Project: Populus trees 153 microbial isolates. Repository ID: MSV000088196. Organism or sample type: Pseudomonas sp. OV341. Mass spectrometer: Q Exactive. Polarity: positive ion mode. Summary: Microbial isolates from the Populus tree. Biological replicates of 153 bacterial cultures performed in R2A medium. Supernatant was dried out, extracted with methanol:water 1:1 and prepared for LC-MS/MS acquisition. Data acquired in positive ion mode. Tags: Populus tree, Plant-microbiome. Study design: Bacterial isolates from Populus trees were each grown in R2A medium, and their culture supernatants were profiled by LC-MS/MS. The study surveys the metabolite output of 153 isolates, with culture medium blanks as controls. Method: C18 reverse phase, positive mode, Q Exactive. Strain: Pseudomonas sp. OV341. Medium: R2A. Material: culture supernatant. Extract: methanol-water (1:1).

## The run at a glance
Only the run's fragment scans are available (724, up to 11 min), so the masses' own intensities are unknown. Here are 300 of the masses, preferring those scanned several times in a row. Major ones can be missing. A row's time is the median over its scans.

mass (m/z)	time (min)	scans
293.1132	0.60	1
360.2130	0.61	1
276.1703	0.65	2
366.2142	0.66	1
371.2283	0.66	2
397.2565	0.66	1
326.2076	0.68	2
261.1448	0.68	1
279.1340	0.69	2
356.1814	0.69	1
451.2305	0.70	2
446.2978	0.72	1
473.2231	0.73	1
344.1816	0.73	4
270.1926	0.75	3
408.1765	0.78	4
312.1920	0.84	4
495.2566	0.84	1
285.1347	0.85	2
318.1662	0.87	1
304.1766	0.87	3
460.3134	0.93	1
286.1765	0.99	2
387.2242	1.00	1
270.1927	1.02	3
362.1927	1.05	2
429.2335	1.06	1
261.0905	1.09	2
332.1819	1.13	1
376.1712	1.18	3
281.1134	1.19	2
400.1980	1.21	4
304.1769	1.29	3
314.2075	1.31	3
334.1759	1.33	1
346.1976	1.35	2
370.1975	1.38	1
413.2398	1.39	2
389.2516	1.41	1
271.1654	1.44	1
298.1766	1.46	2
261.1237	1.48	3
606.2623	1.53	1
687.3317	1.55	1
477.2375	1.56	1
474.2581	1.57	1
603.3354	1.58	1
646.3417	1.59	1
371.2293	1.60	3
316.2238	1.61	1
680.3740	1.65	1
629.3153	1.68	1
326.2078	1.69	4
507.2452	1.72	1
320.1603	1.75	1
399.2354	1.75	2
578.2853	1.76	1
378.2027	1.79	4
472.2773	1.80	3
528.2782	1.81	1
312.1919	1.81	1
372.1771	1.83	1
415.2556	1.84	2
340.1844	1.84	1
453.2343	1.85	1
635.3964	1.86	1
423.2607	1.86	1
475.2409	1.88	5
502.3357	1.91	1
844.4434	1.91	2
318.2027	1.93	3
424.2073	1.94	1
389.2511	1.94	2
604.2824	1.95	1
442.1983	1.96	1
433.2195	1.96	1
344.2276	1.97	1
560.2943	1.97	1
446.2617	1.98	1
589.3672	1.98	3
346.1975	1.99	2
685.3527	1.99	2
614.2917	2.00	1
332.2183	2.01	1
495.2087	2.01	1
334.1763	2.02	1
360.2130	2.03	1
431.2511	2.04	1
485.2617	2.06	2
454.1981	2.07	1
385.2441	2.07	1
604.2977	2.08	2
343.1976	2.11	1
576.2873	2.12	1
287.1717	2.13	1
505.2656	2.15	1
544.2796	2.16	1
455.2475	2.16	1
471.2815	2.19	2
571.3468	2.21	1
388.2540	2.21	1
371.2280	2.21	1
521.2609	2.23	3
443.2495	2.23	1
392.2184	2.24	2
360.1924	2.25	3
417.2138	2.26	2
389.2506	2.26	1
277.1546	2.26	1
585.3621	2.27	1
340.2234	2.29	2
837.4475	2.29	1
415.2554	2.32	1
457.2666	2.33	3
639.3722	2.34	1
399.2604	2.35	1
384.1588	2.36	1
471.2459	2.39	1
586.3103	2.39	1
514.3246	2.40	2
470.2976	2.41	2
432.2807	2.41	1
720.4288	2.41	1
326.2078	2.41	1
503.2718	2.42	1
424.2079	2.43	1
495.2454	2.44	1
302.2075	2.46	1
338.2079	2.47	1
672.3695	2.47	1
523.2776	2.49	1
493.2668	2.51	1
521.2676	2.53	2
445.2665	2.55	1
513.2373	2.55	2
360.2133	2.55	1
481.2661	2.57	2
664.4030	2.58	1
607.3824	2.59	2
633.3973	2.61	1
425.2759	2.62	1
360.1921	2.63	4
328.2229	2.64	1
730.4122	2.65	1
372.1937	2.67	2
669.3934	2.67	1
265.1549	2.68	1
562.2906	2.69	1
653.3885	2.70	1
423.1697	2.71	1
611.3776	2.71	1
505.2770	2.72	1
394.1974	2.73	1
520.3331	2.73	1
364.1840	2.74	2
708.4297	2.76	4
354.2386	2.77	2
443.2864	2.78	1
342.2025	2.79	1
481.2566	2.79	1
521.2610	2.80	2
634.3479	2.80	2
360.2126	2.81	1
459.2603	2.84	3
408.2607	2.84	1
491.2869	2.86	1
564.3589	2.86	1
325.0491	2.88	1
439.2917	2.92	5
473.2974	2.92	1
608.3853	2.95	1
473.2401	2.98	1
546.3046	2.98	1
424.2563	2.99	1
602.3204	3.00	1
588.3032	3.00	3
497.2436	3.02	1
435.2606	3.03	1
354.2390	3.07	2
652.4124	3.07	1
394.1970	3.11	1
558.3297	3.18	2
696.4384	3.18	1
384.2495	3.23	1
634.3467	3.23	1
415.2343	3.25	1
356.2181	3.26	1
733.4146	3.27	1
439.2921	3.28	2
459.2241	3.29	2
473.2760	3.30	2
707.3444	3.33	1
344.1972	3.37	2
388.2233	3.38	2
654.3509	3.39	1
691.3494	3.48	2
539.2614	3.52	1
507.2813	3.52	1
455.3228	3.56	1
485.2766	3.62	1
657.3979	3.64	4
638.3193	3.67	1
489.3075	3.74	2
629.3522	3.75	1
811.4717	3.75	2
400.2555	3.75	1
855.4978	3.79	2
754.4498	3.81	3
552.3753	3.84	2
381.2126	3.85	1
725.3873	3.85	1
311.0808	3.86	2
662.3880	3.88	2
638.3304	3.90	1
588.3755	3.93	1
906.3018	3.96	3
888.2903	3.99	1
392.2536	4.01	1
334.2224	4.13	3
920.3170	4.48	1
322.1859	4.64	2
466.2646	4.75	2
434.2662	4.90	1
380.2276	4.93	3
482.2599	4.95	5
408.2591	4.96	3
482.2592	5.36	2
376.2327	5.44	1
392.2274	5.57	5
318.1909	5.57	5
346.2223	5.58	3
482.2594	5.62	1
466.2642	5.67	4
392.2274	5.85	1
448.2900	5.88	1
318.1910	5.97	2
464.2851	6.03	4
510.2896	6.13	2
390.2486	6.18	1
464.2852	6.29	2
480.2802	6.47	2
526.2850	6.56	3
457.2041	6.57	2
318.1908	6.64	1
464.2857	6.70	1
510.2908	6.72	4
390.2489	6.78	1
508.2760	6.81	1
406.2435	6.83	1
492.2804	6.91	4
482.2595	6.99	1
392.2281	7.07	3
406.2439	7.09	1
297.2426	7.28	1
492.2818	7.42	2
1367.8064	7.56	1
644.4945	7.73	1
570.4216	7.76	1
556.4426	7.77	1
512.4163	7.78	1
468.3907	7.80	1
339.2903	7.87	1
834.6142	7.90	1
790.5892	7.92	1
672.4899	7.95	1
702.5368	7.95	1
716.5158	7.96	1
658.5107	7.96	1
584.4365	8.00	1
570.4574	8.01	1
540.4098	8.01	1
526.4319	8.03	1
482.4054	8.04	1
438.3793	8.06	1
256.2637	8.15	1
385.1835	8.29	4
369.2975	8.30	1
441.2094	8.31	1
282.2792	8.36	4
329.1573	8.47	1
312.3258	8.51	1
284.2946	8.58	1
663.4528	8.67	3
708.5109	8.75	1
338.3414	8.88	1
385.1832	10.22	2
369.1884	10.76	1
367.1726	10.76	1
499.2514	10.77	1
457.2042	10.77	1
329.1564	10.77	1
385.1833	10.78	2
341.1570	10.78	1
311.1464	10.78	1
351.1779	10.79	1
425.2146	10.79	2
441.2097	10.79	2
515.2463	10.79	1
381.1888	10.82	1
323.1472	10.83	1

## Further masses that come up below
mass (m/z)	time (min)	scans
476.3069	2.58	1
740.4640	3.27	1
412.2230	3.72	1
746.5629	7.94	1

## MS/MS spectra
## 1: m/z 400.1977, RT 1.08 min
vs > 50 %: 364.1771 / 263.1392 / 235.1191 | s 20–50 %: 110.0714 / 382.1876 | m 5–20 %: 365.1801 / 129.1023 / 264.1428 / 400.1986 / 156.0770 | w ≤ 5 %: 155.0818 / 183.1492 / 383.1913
Assigned product ions: 364.1771 C20H22N5O2+, 263.1392 C14H19N2O3+, 235.1191 C11H15N4O2+. [M+H]+ of C20H25N5O4; a weak lead is NC(Cc1cnc[nH]1)C(=O)N1CCCC1C(=O)NC(Cc1ccccc1)C(=O)O or something close to it. Likely class: Polypeptides.

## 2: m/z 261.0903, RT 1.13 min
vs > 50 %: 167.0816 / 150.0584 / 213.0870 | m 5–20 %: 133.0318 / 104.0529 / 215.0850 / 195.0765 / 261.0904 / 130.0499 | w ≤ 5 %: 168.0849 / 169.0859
Fragment formulas: 213.0870 C9H13N2O4+, 167.0816 C8H11N2O2+, 150.0584 C5H12NO2S+, 133.0318 C5H9O2S+. Level 2: PyroGlu-Met | C10H16N2O4S | [M+H]+ | CSCCC(NC(=O)C1CCC(=O)N1)C(=O)O. Compound class: Organic acids and derivatives / Carboxylic acids and derivatives.

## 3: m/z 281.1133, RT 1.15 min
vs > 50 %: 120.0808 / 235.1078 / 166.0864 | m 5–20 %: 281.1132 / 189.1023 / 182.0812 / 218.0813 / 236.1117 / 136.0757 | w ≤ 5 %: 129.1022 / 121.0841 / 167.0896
Assigned ions: 235.1078 C12H15N2O3+, 166.0864 C9H12NO2+, 120.0808 C8H10N+. Formula C13H16N2O5, ion [M+H]+. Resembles Asp-Phe (NC(CC(=O)O)C(O)=NC(Cc1ccccc1)C(=O)O) but not peak for peak; possibly an isomer. Class: Organic acids and derivatives / Carboxylic acids and derivatives.

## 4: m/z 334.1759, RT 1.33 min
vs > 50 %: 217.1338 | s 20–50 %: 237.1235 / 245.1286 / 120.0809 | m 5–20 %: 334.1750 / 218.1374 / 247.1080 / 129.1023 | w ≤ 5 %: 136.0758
Assigned ions: 237.1235 C12H17N2O3+, 217.1338 C13H17N2O+. [M+H]+ of C17H23N3O4; a weak lead is Pro-Phe-Ala, CC(NC(=O)C(Cc1ccccc1)NC(=O)C1CCCN1)C(=O)O or something close to it. Likely class: Polypeptides.
Ranked candidates for C17H23N3O4 [M+H]+: Pro-Phe-Ala, CC(NC(=O)C(Cc1ccccc1)NC(=O)C1CCCN1)C(=O)O 0.35 | not listed 0.65

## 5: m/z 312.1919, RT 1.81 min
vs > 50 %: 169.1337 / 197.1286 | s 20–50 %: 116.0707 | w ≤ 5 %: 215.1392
Assigned ions: 215.1392 C10H19N2O3+, 197.1286 C10H17N2O2+, 169.1337 C9H17N2O+, 116.0707 C5H10NO2+. [M+H]+ of C15H25N3O4; a weak lead is Pro-Val-Pro, CC(C)C(NC(=O)C1CCCN1)C(=O)N1CCCC1C(=O)O or something close to it. Likely class: Carboxylic acids and derivatives.
Ranked candidates for C15H25N3O4 [M+H]+: Pro-Val-Pro, CC(C)C(NC(=O)C1CCCN1)C(=O)N1CCCC1C(=O)O 0.30 | Val-pro-pro, CC(C)C(N)C(=O)N1CCCC1C(=O)N1CCCC1C(=O)O 0.11 | not listed 0.59

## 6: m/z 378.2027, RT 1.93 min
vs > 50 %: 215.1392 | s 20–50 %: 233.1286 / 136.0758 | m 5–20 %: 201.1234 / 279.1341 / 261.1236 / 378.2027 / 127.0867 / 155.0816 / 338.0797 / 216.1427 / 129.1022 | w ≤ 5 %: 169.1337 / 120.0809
Assigned ions: 233.1286 C13H17N2O2+, 215.1392 C10H19N2O3+, 201.1234 C9H17N2O3+, 136.0758 C8H10NO+. [M+H]+ of C19H27N3O5; probably Tyr-Pro-Val, CC(C)C(NC(=O)C1CCCN1C(=O)C(N)Cc1ccc(O)cc1)C(=O)O or a near isomer.

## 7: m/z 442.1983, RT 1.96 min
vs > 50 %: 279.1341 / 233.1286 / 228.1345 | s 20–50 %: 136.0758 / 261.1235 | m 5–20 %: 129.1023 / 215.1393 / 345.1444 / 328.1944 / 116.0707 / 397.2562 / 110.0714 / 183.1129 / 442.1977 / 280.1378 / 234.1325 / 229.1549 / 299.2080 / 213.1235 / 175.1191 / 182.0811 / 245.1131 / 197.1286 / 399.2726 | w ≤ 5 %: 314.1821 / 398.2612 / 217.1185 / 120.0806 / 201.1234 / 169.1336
Fragment formulas: 279.1341 C14H19N2O4+, 233.1286 C13H17N2O2+, 228.1345 C10H18N3O3+. [M+H]+ of C23H27N3O6; a weak lead is Pro-Tyr-Tyr, O=C(O)C(Cc1ccc(O)cc1)NC(=O)C(Cc1ccc(O)cc1)NC(=O)C1CCCN1 or something close to it. Likely class: Polypeptides.
Ranked candidates for C23H27N3O6 [M+H]+: Pro-Tyr-Tyr, O=C(O)C(Cc1ccc(O)cc1)NC(=O)C(Cc1ccc(O)cc1)NC(=O)C1CCCN1 0.38 | not listed 0.62

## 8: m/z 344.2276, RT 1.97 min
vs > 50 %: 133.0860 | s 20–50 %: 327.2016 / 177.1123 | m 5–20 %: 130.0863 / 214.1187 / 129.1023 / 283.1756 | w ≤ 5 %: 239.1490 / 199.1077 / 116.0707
Peaks explained: 327.2016 C14H31O8+, 133.0860 C6H13O3+. [M+NH4]+ of C14H30O8, probably heptaethylene glycol, OCCOCCOCCOCCOCCOCCOCCO. Likely class: Organooxygen compounds.
Ranked candidates for C14H30O8 [M+NH4]+: heptaethylene glycol, OCCOCCOCCOCCOCCOCCOCCO 0.79 | not listed 0.21

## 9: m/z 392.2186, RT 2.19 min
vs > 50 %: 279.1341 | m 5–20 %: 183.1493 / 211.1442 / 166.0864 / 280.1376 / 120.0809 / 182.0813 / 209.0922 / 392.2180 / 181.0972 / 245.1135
Peaks explained: 279.1341 C14H19N2O4+, 211.1442 C11H19N2O2+, 183.1493 C10H19N2O+. [M+H]+ of C20H29N3O5; a weak lead is Ile-Pro-Tyr, CCC(C)C(N)C(=O)N1CCCC1C(=O)NC(Cc1ccc(O)cc1)C(=O)O or something close to it. Likely class: Carboxylic acids and derivatives.
Ranked candidates for C20H29N3O5 [M+H]+: Ile-Pro-Tyr, CCC(C)C(N)C(=O)N1CCCC1C(=O)NC(Cc1ccc(O)cc1)C(=O)O 0.16 | Leu-Pro-Tyr, CC(C)CC(N)C(=O)N1CCCC1C(=O)NC(Cc1ccc(O)cc1)C(=O)O 0.11 | not listed 0.73

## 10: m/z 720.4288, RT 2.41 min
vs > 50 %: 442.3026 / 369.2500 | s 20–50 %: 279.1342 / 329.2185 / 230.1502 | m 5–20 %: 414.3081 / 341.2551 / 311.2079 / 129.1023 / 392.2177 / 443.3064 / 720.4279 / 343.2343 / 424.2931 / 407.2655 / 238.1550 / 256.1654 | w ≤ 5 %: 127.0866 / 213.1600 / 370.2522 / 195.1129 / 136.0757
[M+H]+ of C35H57N7O9; a weak lead is CCC(C)C(NC(=O)C(NC(=O)C(CCCCN)NC(=O)C(N)C(C)O)C(C)C)C(=O)N1CCCC1C(=O)NC(Cc1ccc(O)cc1)C(=O)O or something close to it.

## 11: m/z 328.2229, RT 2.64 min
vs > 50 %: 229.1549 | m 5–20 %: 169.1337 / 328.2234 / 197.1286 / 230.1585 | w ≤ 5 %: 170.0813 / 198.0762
Assigned ions: 229.1549 C11H21N2O3+, 197.1286 C10H17N2O2+, 170.0813 C8H12NO3+, 169.1337 C9H17N2O+. [M+H]+ of C16H29N3O4; a weak lead is Diprotin B, CC(C)CC(NC(=O)C1CCCN1C(=O)C(N)C(C)C)C(=O)O or something close to it. Likely class: Carboxylic acids and derivatives.
Ranked candidates for C16H29N3O4 [M+H]+: Diprotin B, CC(C)CC(NC(=O)C1CCCN1C(=O)C(N)C(C)C)C(=O)O 0.39 | CCC(C)C(NC(=O)C1CCCN1C(=O)C(N)C(C)C)C(=O)O 0.31 | not listed 0.30

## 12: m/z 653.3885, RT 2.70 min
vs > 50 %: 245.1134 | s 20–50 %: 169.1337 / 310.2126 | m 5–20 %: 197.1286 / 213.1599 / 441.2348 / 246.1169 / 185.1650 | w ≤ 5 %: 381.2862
Fragment formulas: 441.2348 C20H33N4O7+, 310.2126 C16H28N3O3+, 245.1134 C10H17N2O5+, 213.1599 C11H21N2O2+, 197.1286 C10H17N2O2+, 169.1337 C9H17N2O+. [M+H]+ of C31H52N6O9; a weak lead is CC(C)CC(NC(=O)C(N)C(C)C)C(=O)N1CCCC1C(=O)NC(C(=O)N1CCCC1C(=O)NC(CCC(=O)O)C(=O)O)C(C)C or something close to it.

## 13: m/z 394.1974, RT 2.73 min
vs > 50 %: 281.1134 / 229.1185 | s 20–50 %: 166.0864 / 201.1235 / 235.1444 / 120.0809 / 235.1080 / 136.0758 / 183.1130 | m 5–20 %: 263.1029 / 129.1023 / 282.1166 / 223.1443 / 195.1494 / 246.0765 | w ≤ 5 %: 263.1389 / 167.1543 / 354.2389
Peaks explained: 281.1134 C13H17N2O5+, 229.1185 C10H17N2O4+, 166.0864 C9H12NO2+. [M+H]+ of C19H27N3O6; a weak lead is Leu-Asp-Phe, CC(C)CC(N)C(=O)NC(CC(=O)O)C(=O)NC(Cc1ccccc1)C(=O)O or something close to it.

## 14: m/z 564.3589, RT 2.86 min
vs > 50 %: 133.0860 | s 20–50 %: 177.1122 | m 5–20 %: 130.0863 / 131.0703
Assigned product ions: 177.1122 C8H17O4+, 133.0860 C6H13O3+, 131.0703 C6H11O3+. dodecaethylene glycol, OCCOCCOCCOCCOCCOCCOCCOCCOCCOCCOCCOCCO; C24H50O13, [M+NH4]+. No standard was run. Likely class: Organooxygen compounds.
Ranked candidates for C24H50O13 [M+NH4]+: dodecaethylene glycol, OCCOCCOCCOCCOCCOCCOCCOCCOCCOCCOCCOCCO 0.90 | not listed 0.10

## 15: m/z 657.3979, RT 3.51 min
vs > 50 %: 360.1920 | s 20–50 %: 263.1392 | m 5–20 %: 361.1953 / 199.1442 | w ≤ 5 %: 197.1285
[M+H]+ of C34H52N6O7; probably CC(C)C(N)C(=O)NC(C(=O)NC(C(=O)N1CCCC1C(=O)N1CCCC1C(=O)NC(Cc1ccccc1)C(=O)O)C(C)C)C(C)C or a near isomer. Likely class: Polypeptides.

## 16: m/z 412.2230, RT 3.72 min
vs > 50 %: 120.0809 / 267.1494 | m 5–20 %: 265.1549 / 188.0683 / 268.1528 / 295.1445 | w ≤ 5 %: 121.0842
[M+H]+ of C23H29N3O4; probably Phe-Phe-Val, CC(C)C(NC(=O)C(Cc1ccccc1)NC(=O)C(N)Cc1ccccc1)C(=O)O or a near isomer. Likely class: Carboxylic acids and derivatives.

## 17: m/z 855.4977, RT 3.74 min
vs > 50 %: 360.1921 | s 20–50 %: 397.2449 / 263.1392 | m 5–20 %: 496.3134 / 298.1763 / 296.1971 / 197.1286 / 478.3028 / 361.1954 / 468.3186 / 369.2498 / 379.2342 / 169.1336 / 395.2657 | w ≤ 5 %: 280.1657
Assigned ions: 298.1763 C14H24N3O4+, 263.1392 C14H19N2O3+. [M+H]+ of C43H66N8O10; a weak lead is CC(C)C(NC(=O)C(NC(=O)C1CCCN1C(=O)C(N)C(C)O)C(C)C)C(=O)NC(C(=O)N1CCCC1C(=O)N1CCCC1C(=O)NC(Cc1ccccc1)C(=O)O)C(C)C or something close to it. Likely class: Polypeptides.

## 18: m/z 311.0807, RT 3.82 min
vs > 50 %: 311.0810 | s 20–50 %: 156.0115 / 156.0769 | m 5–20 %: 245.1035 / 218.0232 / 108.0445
Putatively Sulfadimethoxine (C12H14N4O4S, [M+H]+): COc1cc(NS(=O)(=O)c2ccc(N)cc2)nc(OC)n1

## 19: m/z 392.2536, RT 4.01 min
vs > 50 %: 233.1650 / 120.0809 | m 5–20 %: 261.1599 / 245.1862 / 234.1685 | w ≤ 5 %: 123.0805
Fragments: 261.1599 C15H21N2O2+, 245.1862 C12H25N2O3+, 233.1650 C14H21N2O+, 123.0805 C8H11O+, 120.0809 C8H10N+. [M+H]+ of C21H33N3O4; a weak lead is Phe-Leu-Leu, CC(C)CC(NC(=O)C(CC(C)C)NC(=O)C(N)Cc1ccccc1)C(=O)O or something close to it.
Ranked candidates for C21H33N3O4 [M+H]+: Phe-Leu-Leu, CC(C)CC(NC(=O)C(CC(C)C)NC(=O)C(N)Cc1ccccc1)C(=O)O 0.34 | Phe-Leu-Ile, CCC(C)C(NC(=O)C(CC(C)C)NC(=O)C(N)Cc1ccccc1)C(=O)O 0.14 | Phe-Ile-Leu, CCC(C)C(NC(=O)C(N)Cc1ccccc1)C(=O)NC(CC(C)C)C(=O)O 0.08 | Phe-Ile-Ile, CCC(C)C(NC(=O)C(NC(=O)C(N)Cc1ccccc1)C(C)CC)C(=O)O 0.05 | not listed 0.39

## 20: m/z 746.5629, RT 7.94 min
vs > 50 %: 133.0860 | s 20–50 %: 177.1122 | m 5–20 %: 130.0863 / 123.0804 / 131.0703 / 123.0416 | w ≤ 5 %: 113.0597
Fragments: 177.1122 C8H17O4+, 133.0860 C6H13O3+. [M+NH4]+ of C37H76O13; a weak lead is CCCCCCCCCCCCCOCCOCCOCCOCCOCCOCCOCCOCCOCCOCCOCCOCCO or something close to it. Likely class: Organooxygen compounds.
Ranked candidates for C37H76O13 [M+NH4]+: CCCCCCCCCCCCCOCCOCCOCCOCCOCCOCCOCCOCCOCCOCCOCCOCCO 0.35 | CC(C)CCCCCCCCCCOCCOCCOCCOCCOCCOCCOCCOCCOCCOCCOCCOCCO 0.06 | not listed 0.59

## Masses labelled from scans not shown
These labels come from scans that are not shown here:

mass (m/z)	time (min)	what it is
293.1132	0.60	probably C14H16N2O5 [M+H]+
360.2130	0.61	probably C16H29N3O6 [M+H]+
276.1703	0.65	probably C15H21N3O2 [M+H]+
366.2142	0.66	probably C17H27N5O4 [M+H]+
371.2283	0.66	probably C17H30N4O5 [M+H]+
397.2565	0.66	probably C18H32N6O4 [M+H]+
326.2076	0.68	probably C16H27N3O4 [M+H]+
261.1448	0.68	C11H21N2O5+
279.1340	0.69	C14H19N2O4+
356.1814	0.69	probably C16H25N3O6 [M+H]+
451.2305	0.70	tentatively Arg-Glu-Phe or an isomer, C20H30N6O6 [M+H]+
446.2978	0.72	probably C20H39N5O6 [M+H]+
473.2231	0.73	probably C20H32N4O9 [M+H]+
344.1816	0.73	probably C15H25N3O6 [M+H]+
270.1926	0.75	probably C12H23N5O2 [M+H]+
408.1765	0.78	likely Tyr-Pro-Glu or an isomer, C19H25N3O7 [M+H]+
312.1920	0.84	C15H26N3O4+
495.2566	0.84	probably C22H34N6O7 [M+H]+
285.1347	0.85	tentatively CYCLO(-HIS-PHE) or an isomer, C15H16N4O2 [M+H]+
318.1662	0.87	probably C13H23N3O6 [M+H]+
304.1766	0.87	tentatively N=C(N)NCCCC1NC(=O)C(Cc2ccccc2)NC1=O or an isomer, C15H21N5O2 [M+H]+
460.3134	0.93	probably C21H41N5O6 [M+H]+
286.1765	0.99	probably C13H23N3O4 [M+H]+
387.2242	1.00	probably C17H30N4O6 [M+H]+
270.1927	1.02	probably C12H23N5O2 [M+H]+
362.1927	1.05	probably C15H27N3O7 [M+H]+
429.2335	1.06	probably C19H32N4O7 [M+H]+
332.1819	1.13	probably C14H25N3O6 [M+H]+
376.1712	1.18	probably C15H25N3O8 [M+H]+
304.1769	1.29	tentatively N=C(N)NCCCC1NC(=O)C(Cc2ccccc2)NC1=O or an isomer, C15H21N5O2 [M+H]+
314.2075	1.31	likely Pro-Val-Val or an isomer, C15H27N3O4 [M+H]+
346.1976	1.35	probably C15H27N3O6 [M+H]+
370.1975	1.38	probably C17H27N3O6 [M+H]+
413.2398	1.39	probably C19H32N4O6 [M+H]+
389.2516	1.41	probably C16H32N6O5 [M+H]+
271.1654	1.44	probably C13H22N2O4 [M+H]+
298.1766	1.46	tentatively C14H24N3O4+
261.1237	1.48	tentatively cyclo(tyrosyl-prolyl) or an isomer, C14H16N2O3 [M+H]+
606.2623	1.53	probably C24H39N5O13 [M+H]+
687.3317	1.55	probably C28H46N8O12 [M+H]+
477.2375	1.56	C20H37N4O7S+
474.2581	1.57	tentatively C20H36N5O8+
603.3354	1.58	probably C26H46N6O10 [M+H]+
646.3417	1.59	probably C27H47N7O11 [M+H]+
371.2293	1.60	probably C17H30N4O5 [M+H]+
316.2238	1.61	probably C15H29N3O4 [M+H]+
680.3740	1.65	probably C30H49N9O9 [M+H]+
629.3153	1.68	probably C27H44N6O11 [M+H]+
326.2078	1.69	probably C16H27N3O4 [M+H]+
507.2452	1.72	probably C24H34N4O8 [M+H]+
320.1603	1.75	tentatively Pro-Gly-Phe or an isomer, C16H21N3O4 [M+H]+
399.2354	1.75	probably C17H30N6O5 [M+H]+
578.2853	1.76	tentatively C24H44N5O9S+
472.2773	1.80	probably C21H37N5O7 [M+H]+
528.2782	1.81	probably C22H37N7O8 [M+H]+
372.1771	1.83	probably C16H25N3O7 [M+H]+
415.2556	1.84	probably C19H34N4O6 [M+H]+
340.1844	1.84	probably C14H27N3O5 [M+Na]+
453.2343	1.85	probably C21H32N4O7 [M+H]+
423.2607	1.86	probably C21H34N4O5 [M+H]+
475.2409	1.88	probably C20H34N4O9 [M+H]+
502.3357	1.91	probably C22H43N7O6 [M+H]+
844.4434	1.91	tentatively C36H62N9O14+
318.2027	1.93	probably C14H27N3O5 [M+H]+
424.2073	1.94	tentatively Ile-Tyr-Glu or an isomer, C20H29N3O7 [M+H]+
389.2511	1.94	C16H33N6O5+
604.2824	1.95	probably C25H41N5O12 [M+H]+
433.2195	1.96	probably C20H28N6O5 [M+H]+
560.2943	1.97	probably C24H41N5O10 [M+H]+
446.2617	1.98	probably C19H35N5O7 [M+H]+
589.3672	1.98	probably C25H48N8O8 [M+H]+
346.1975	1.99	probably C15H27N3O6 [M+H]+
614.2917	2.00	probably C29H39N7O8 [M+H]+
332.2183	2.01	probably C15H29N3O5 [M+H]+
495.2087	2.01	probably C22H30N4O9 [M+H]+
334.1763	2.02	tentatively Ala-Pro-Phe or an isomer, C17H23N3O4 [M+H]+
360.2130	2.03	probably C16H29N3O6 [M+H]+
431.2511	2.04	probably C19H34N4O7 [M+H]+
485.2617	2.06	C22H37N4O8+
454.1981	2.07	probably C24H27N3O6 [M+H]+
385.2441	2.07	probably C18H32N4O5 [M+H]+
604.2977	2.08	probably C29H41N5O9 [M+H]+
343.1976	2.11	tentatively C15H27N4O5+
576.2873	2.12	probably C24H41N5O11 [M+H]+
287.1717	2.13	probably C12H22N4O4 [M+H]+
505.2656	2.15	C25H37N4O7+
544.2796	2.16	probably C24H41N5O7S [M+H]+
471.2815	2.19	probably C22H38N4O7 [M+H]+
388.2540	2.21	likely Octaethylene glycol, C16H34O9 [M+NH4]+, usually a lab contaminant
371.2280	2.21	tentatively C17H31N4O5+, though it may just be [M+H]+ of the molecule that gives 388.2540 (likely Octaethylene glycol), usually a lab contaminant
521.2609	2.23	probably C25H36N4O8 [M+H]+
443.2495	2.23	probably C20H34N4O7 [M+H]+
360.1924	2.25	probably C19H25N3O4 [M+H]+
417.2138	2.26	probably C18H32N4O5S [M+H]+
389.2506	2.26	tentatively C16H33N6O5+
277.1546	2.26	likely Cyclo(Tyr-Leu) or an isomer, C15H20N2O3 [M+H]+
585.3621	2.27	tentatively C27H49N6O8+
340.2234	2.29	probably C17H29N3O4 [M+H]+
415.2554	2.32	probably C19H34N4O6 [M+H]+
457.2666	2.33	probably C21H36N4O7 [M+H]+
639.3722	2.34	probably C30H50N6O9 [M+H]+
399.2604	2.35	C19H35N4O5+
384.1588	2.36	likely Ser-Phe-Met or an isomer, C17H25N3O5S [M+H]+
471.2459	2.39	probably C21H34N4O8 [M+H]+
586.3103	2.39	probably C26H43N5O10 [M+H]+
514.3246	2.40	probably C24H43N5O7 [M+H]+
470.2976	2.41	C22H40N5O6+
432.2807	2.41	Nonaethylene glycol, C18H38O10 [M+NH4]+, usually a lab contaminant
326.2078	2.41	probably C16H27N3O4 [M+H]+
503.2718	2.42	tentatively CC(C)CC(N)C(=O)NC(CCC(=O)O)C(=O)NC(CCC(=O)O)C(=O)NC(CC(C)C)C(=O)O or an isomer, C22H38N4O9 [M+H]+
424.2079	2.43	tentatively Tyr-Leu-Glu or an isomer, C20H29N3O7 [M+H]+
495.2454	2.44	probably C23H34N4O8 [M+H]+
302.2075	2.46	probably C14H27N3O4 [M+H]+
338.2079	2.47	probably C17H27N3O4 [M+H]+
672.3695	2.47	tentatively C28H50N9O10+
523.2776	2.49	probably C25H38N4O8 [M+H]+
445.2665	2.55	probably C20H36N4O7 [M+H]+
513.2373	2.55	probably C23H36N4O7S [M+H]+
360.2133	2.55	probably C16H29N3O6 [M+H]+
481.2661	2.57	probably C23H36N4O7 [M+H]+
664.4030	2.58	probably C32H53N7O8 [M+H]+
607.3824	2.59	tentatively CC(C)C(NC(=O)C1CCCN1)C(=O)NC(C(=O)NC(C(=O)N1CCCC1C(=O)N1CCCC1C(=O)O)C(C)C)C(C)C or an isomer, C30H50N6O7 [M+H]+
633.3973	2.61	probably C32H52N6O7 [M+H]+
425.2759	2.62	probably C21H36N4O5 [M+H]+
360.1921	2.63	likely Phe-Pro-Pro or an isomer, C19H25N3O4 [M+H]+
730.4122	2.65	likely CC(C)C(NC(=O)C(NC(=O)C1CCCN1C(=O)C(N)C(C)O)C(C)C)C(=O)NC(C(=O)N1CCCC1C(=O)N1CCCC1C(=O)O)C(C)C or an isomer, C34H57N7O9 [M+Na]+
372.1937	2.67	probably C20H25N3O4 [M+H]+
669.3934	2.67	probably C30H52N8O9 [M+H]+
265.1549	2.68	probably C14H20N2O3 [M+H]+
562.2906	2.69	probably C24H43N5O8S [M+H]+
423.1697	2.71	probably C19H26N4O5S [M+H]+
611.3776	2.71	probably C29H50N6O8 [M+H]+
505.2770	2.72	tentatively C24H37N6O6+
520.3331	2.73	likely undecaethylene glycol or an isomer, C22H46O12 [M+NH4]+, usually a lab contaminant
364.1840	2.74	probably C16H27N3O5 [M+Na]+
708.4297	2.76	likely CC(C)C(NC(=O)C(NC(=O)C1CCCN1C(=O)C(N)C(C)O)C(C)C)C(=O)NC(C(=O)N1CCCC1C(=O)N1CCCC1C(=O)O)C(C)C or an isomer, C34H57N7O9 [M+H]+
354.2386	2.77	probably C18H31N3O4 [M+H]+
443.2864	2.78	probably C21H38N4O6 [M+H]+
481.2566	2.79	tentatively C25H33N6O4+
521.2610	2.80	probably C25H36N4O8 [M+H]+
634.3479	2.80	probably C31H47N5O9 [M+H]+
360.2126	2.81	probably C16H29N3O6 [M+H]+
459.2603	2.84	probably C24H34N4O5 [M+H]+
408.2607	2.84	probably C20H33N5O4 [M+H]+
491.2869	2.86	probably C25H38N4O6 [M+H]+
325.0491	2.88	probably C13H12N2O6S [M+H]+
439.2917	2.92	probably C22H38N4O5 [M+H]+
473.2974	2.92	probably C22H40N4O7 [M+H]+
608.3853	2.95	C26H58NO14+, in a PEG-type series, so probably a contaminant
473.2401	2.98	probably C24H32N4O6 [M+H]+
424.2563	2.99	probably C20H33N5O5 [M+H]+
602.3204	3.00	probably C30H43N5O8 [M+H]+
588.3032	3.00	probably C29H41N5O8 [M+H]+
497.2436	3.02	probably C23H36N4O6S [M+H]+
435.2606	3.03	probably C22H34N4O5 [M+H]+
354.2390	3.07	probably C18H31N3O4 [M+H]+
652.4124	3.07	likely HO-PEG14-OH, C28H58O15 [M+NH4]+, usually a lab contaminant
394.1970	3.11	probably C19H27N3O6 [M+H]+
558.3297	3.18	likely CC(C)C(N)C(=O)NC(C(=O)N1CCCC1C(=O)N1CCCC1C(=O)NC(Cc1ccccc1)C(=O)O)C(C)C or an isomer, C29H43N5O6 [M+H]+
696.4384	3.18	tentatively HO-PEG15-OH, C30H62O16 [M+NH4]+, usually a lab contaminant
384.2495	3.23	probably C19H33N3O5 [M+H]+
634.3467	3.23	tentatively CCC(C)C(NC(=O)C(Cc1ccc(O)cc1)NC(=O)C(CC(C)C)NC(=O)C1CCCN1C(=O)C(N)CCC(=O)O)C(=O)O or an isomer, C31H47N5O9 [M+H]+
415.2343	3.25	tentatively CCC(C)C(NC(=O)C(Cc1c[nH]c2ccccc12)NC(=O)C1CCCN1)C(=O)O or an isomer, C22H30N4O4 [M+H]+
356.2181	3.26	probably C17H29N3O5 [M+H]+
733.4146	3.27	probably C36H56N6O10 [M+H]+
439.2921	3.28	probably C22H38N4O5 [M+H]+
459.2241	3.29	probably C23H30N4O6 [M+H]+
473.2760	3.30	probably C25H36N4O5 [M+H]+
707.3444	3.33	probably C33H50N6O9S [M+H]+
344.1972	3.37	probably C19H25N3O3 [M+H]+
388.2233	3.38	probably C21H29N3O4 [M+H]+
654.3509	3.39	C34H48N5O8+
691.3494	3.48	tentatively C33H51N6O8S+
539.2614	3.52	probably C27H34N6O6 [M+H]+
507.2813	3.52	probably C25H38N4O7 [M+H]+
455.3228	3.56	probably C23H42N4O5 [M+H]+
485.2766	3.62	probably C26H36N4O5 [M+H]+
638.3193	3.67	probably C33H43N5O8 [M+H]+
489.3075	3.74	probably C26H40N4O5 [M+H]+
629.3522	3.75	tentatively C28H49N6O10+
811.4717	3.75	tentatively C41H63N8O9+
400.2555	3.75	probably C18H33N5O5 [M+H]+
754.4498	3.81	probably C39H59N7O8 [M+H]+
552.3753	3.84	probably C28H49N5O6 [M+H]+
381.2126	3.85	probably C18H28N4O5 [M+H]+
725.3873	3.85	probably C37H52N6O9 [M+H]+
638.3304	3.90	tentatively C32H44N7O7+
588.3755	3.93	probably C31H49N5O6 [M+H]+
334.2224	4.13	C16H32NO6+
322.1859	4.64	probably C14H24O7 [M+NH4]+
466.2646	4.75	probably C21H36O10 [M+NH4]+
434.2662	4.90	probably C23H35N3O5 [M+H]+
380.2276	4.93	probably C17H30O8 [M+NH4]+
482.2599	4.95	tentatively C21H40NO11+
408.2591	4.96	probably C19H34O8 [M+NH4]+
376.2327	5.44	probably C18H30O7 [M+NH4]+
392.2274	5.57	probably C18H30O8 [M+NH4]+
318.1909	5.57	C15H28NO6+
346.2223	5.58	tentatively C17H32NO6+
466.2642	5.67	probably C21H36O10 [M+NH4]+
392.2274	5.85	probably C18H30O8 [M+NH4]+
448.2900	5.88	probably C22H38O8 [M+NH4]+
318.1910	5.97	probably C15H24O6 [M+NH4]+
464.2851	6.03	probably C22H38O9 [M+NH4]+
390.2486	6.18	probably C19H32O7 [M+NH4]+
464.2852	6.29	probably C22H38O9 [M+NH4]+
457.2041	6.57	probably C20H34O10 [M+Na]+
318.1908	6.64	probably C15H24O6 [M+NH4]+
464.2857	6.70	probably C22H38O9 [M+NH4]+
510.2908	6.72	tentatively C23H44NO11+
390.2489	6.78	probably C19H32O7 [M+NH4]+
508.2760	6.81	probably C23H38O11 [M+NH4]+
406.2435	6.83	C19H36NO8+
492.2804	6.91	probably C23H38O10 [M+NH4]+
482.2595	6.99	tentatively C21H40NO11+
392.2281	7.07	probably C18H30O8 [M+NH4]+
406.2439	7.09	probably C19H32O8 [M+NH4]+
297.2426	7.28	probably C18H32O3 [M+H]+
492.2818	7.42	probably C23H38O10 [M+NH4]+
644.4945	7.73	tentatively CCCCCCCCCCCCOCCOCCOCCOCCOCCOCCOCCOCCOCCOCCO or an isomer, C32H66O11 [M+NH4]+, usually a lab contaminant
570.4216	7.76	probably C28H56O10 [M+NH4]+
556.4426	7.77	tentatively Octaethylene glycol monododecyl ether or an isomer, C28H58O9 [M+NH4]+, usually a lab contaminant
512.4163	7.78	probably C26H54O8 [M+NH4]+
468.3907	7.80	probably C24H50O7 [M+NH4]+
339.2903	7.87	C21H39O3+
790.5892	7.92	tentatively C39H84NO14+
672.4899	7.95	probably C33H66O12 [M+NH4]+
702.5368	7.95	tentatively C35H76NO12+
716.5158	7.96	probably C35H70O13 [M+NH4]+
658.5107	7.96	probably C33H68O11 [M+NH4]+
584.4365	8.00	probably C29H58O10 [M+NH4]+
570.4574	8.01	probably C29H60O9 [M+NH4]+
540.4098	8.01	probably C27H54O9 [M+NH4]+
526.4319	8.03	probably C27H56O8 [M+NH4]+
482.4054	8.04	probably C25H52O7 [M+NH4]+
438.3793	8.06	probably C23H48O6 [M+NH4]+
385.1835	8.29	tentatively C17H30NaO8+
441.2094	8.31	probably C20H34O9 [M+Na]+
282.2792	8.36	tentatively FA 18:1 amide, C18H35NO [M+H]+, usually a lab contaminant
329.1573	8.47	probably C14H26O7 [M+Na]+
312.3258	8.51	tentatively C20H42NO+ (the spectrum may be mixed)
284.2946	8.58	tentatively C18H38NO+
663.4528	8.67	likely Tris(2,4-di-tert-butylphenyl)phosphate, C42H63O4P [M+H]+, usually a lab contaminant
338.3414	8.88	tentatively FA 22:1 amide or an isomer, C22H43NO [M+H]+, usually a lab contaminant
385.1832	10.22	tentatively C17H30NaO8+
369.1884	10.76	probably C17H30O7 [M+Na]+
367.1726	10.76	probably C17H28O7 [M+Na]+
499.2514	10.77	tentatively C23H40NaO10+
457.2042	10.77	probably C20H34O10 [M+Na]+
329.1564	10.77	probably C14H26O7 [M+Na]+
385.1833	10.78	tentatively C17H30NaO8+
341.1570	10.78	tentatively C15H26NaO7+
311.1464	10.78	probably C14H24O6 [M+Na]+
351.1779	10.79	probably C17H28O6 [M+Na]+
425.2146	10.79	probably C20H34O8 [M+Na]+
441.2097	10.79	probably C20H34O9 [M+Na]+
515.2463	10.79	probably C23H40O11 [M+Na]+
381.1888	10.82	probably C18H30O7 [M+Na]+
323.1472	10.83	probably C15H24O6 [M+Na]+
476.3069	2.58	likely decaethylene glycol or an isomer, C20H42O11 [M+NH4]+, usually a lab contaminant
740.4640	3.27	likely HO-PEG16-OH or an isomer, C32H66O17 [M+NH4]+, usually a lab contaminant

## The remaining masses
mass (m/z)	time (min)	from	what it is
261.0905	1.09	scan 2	putatively PyroGlu-Met, C10H16N2O4S [M+H]+
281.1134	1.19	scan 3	tentatively Asp-Phe or an isomer, C13H16N2O5 [M+H]+
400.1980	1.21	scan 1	tentatively NC(Cc1cnc[nH]1)C(=O)N1CCCC1C(=O)NC(Cc1ccccc1)C(=O)O or an isomer, C20H25N5O4 [M+H]+
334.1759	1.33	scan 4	tentatively Pro-Phe-Ala or an isomer, C17H23N3O4 [M+H]+
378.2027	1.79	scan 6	likely Tyr-Pro-Val or an isomer, C19H27N3O5 [M+H]+
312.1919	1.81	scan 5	tentatively Pro-Val-Pro or an isomer, C15H25N3O4 [M+H]+
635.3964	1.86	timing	probably [2M+H]+ of the molecule that gives 318.2027 (C14H27N3O5)
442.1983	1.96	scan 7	tentatively Pro-Tyr-Tyr or an isomer, C23H27N3O6 [M+H]+
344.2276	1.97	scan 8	likely heptaethylene glycol, C14H30O8 [M+NH4]+, usually a lab contaminant
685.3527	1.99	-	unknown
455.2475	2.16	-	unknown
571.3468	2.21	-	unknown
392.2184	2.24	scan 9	tentatively Ile-Pro-Tyr or an isomer, C20H29N3O5 [M+H]+
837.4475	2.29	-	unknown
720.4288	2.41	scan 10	tentatively CCC(C)C(NC(=O)C(NC(=O)C(CCCCN)NC(=O)C(N)C(C)O)C(C)C)C(=O)N1CCCC1C(=O)NC(Cc1ccc(O)cc1)C(=O)O or an isomer, C35H57N7O9 [M+H]+
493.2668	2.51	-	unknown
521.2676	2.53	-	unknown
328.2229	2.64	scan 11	tentatively Diprotin B or an isomer, C16H29N3O4 [M+H]+
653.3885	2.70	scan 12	tentatively CC(C)CC(NC(=O)C(N)C(C)C)C(=O)N1CCCC1C(=O)NC(C(=O)N1CCCC1C(=O)NC(CCC(=O)O)C(=O)O)C(C)C or an isomer, C31H52N6O9 [M+H]+
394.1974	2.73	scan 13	tentatively Leu-Asp-Phe or an isomer, C19H27N3O6 [M+H]+
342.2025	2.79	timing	probably [M+H]+ of the molecule that gives 364.1840 (C16H27N3O5)
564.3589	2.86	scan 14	dodecaethylene glycol, C24H50O13 [M+NH4]+, usually a lab contaminant
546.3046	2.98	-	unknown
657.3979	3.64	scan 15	likely CC(C)C(N)C(=O)NC(C(=O)NC(C(=O)N1CCCC1C(=O)N1CCCC1C(=O)NC(Cc1ccccc1)C(=O)O)C(C)C)C(C)C or an isomer, C34H52N6O7 [M+H]+
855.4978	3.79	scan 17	tentatively CC(C)C(NC(=O)C(NC(=O)C1CCCN1C(=O)C(N)C(C)O)C(C)C)C(=O)NC(C(=O)N1CCCC1C(=O)N1CCCC1C(=O)NC(Cc1ccccc1)C(=O)O)C(C)C or an isomer, C43H66N8O10 [M+H]+
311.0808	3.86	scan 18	putatively Sulfadimethoxine, C12H14N4O4S [M+H]+, often an added standard
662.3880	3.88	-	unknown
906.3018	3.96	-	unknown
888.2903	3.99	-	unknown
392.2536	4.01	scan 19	tentatively Phe-Leu-Leu or an isomer, C21H33N3O4 [M+H]+
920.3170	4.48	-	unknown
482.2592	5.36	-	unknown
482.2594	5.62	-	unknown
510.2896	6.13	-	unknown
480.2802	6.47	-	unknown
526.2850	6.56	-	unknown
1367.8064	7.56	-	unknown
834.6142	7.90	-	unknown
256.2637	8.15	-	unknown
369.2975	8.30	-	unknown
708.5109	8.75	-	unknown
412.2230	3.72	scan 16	likely Phe-Phe-Val or an isomer, C23H29N3O4 [M+H]+
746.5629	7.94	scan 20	tentatively CCCCCCCCCCCCCOCCOCCOCCOCCOCCOCCOCCOCCOCCOCCOCCOCCO or an isomer, C37H76O13 [M+NH4]+, usually a lab contaminant

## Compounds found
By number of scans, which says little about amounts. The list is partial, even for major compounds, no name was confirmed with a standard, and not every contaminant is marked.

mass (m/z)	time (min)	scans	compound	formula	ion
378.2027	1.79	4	likely Tyr-Pro-Val or an isomer	C19H27N3O5	[M+H]+
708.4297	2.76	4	likely CC(C)C(NC(=O)C(NC(=O)C1CCCN1C(=O)C(N)C(C)O)C(C)C)C(=O)NC(C(=O)N1CCCC1C(=O)N1CCCC1C(=O)O)C(C)C or an isomer	C34H57N7O9	[M+H]+
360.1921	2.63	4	likely Phe-Pro-Pro or an isomer	C19H25N3O4	[M+H]+
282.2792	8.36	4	tentatively FA 18:1 amide, usually a lab contaminant	C18H35NO	[M+H]+
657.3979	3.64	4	likely CC(C)C(N)C(=O)NC(C(=O)NC(C(=O)N1CCCC1C(=O)N1CCCC1C(=O)NC(Cc1ccccc1)C(=O)O)C(C)C)C(C)C or an isomer	C34H52N6O7	[M+H]+
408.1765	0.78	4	likely Tyr-Pro-Glu or an isomer	C19H25N3O7	[M+H]+
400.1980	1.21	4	tentatively NC(Cc1cnc[nH]1)C(=O)N1CCCC1C(=O)NC(Cc1ccccc1)C(=O)O or an isomer	C20H25N5O4	[M+H]+
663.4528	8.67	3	likely Tris(2,4-di-tert-butylphenyl)phosphate, usually a lab contaminant	C42H63O4P	[M+H]+
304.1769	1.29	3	tentatively N=C(N)NCCCC1NC(=O)C(Cc2ccccc2)NC1=O or an isomer	C15H21N5O2	[M+H]+
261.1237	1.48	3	tentatively cyclo(tyrosyl-prolyl) or an isomer	C14H16N2O3	[M+H]+
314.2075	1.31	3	likely Pro-Val-Val or an isomer	C15H27N3O4	[M+H]+
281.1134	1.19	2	tentatively Asp-Phe or an isomer	C13H16N2O5	[M+H]+
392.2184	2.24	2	tentatively Ile-Pro-Tyr or an isomer	C20H29N3O5	[M+H]+
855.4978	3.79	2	tentatively CC(C)C(NC(=O)C(NC(=O)C1CCCN1C(=O)C(N)C(C)O)C(C)C)C(=O)NC(C(=O)N1CCCC1C(=O)N1CCCC1C(=O)NC(Cc1ccccc1)C(=O)O)C(C)C or an isomer	C43H66N8O10	[M+H]+
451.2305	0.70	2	tentatively Arg-Glu-Phe or an isomer	C20H30N6O6	[M+H]+
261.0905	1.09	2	putatively PyroGlu-Met	C10H16N2O4S	[M+H]+
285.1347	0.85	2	tentatively CYCLO(-HIS-PHE) or an isomer	C15H16N4O2	[M+H]+
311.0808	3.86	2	putatively Sulfadimethoxine, often an added standard	C12H14N4O4S	[M+H]+
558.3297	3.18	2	likely CC(C)C(N)C(=O)NC(C(=O)N1CCCC1C(=O)N1CCCC1C(=O)NC(Cc1ccccc1)C(=O)O)C(C)C or an isomer	C29H43N5O6	[M+H]+
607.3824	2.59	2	tentatively CC(C)C(NC(=O)C1CCCN1)C(=O)NC(C(=O)NC(C(=O)N1CCCC1C(=O)N1CCCC1C(=O)O)C(C)C)C(C)C or an isomer	C30H50N6O7	[M+H]+
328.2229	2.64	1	tentatively Diprotin B or an isomer	C16H29N3O4	[M+H]+
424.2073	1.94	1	tentatively Ile-Tyr-Glu or an isomer	C20H29N3O7	[M+H]+
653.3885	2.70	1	tentatively CC(C)CC(NC(=O)C(N)C(C)C)C(=O)N1CCCC1C(=O)NC(C(=O)N1CCCC1C(=O)NC(CCC(=O)O)C(=O)O)C(C)C or an isomer	C31H52N6O9	[M+H]+
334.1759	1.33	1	tentatively Pro-Phe-Ala or an isomer	C17H23N3O4	[M+H]+
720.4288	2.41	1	tentatively CCC(C)C(NC(=O)C(NC(=O)C(CCCCN)NC(=O)C(N)C(C)O)C(C)C)C(=O)N1CCCC1C(=O)NC(Cc1ccc(O)cc1)C(=O)O or an isomer	C35H57N7O9	[M+H]+
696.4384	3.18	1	tentatively HO-PEG15-OH, usually a lab contaminant	C30H62O16	[M+NH4]+
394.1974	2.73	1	tentatively Leu-Asp-Phe or an isomer	C19H27N3O6	[M+H]+
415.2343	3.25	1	tentatively CCC(C)C(NC(=O)C(Cc1c[nH]c2ccccc12)NC(=O)C1CCCN1)C(=O)O or an isomer	C22H30N4O4	[M+H]+
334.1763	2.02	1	tentatively Ala-Pro-Phe or an isomer	C17H23N3O4	[M+H]+
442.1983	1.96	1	tentatively Pro-Tyr-Tyr or an isomer	C23H27N3O6	[M+H]+
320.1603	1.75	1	tentatively Pro-Gly-Phe or an isomer	C16H21N3O4	[M+H]+
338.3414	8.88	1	tentatively FA 22:1 amide or an isomer, usually a lab contaminant	C22H43NO	[M+H]+
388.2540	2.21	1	likely Octaethylene glycol, usually a lab contaminant	C16H34O9	[M+NH4]+
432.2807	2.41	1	Nonaethylene glycol, usually a lab contaminant	C18H38O10	[M+NH4]+
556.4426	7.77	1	tentatively Octaethylene glycol monododecyl ether or an isomer, usually a lab contaminant	C28H58O9	[M+NH4]+
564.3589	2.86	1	dodecaethylene glycol, usually a lab contaminant	C24H50O13	[M+NH4]+
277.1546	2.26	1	likely Cyclo(Tyr-Leu) or an isomer	C15H20N2O3	[M+H]+
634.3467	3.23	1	tentatively CCC(C)C(NC(=O)C(Cc1ccc(O)cc1)NC(=O)C(CC(C)C)NC(=O)C1CCCN1C(=O)C(N)CCC(=O)O)C(=O)O or an isomer	C31H47N5O9	[M+H]+
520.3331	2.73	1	likely undecaethylene glycol or an isomer, usually a lab contaminant	C22H46O12	[M+NH4]+
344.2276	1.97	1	likely heptaethylene glycol, usually a lab contaminant	C14H30O8	[M+NH4]+
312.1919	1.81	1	tentatively Pro-Val-Pro or an isomer	C15H25N3O4	[M+H]+
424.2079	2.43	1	tentatively Tyr-Leu-Glu or an isomer	C20H29N3O7	[M+H]+
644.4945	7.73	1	tentatively CCCCCCCCCCCCOCCOCCOCCOCCOCCOCCOCCOCCOCCOCCO or an isomer, usually a lab contaminant	C32H66O11	[M+NH4]+
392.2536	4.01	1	tentatively Phe-Leu-Leu or an isomer	C21H33N3O4	[M+H]+
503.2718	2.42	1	tentatively CC(C)CC(N)C(=O)NC(CCC(=O)O)C(=O)NC(CCC(=O)O)C(=O)NC(CC(C)C)C(=O)O or an isomer	C22H38N4O9	[M+H]+
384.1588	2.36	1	likely Ser-Phe-Met or an isomer	C17H25N3O5S	[M+H]+
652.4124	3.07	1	likely HO-PEG14-OH, usually a lab contaminant	C28H58O15	[M+NH4]+
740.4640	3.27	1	likely HO-PEG16-OH or an isomer, usually a lab contaminant	C32H66O17	[M+NH4]+
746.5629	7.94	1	tentatively CCCCCCCCCCCCCOCCOCCOCCOCCOCCOCCOCCOCCOCCOCCOCCOCCO or an isomer, usually a lab contaminant	C37H76O13	[M+NH4]+
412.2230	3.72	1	likely Phe-Phe-Val or an isomer	C23H29N3O4	[M+H]+
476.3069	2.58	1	likely decaethylene glycol or an isomer, usually a lab contaminant	C20H42O11	[M+NH4]+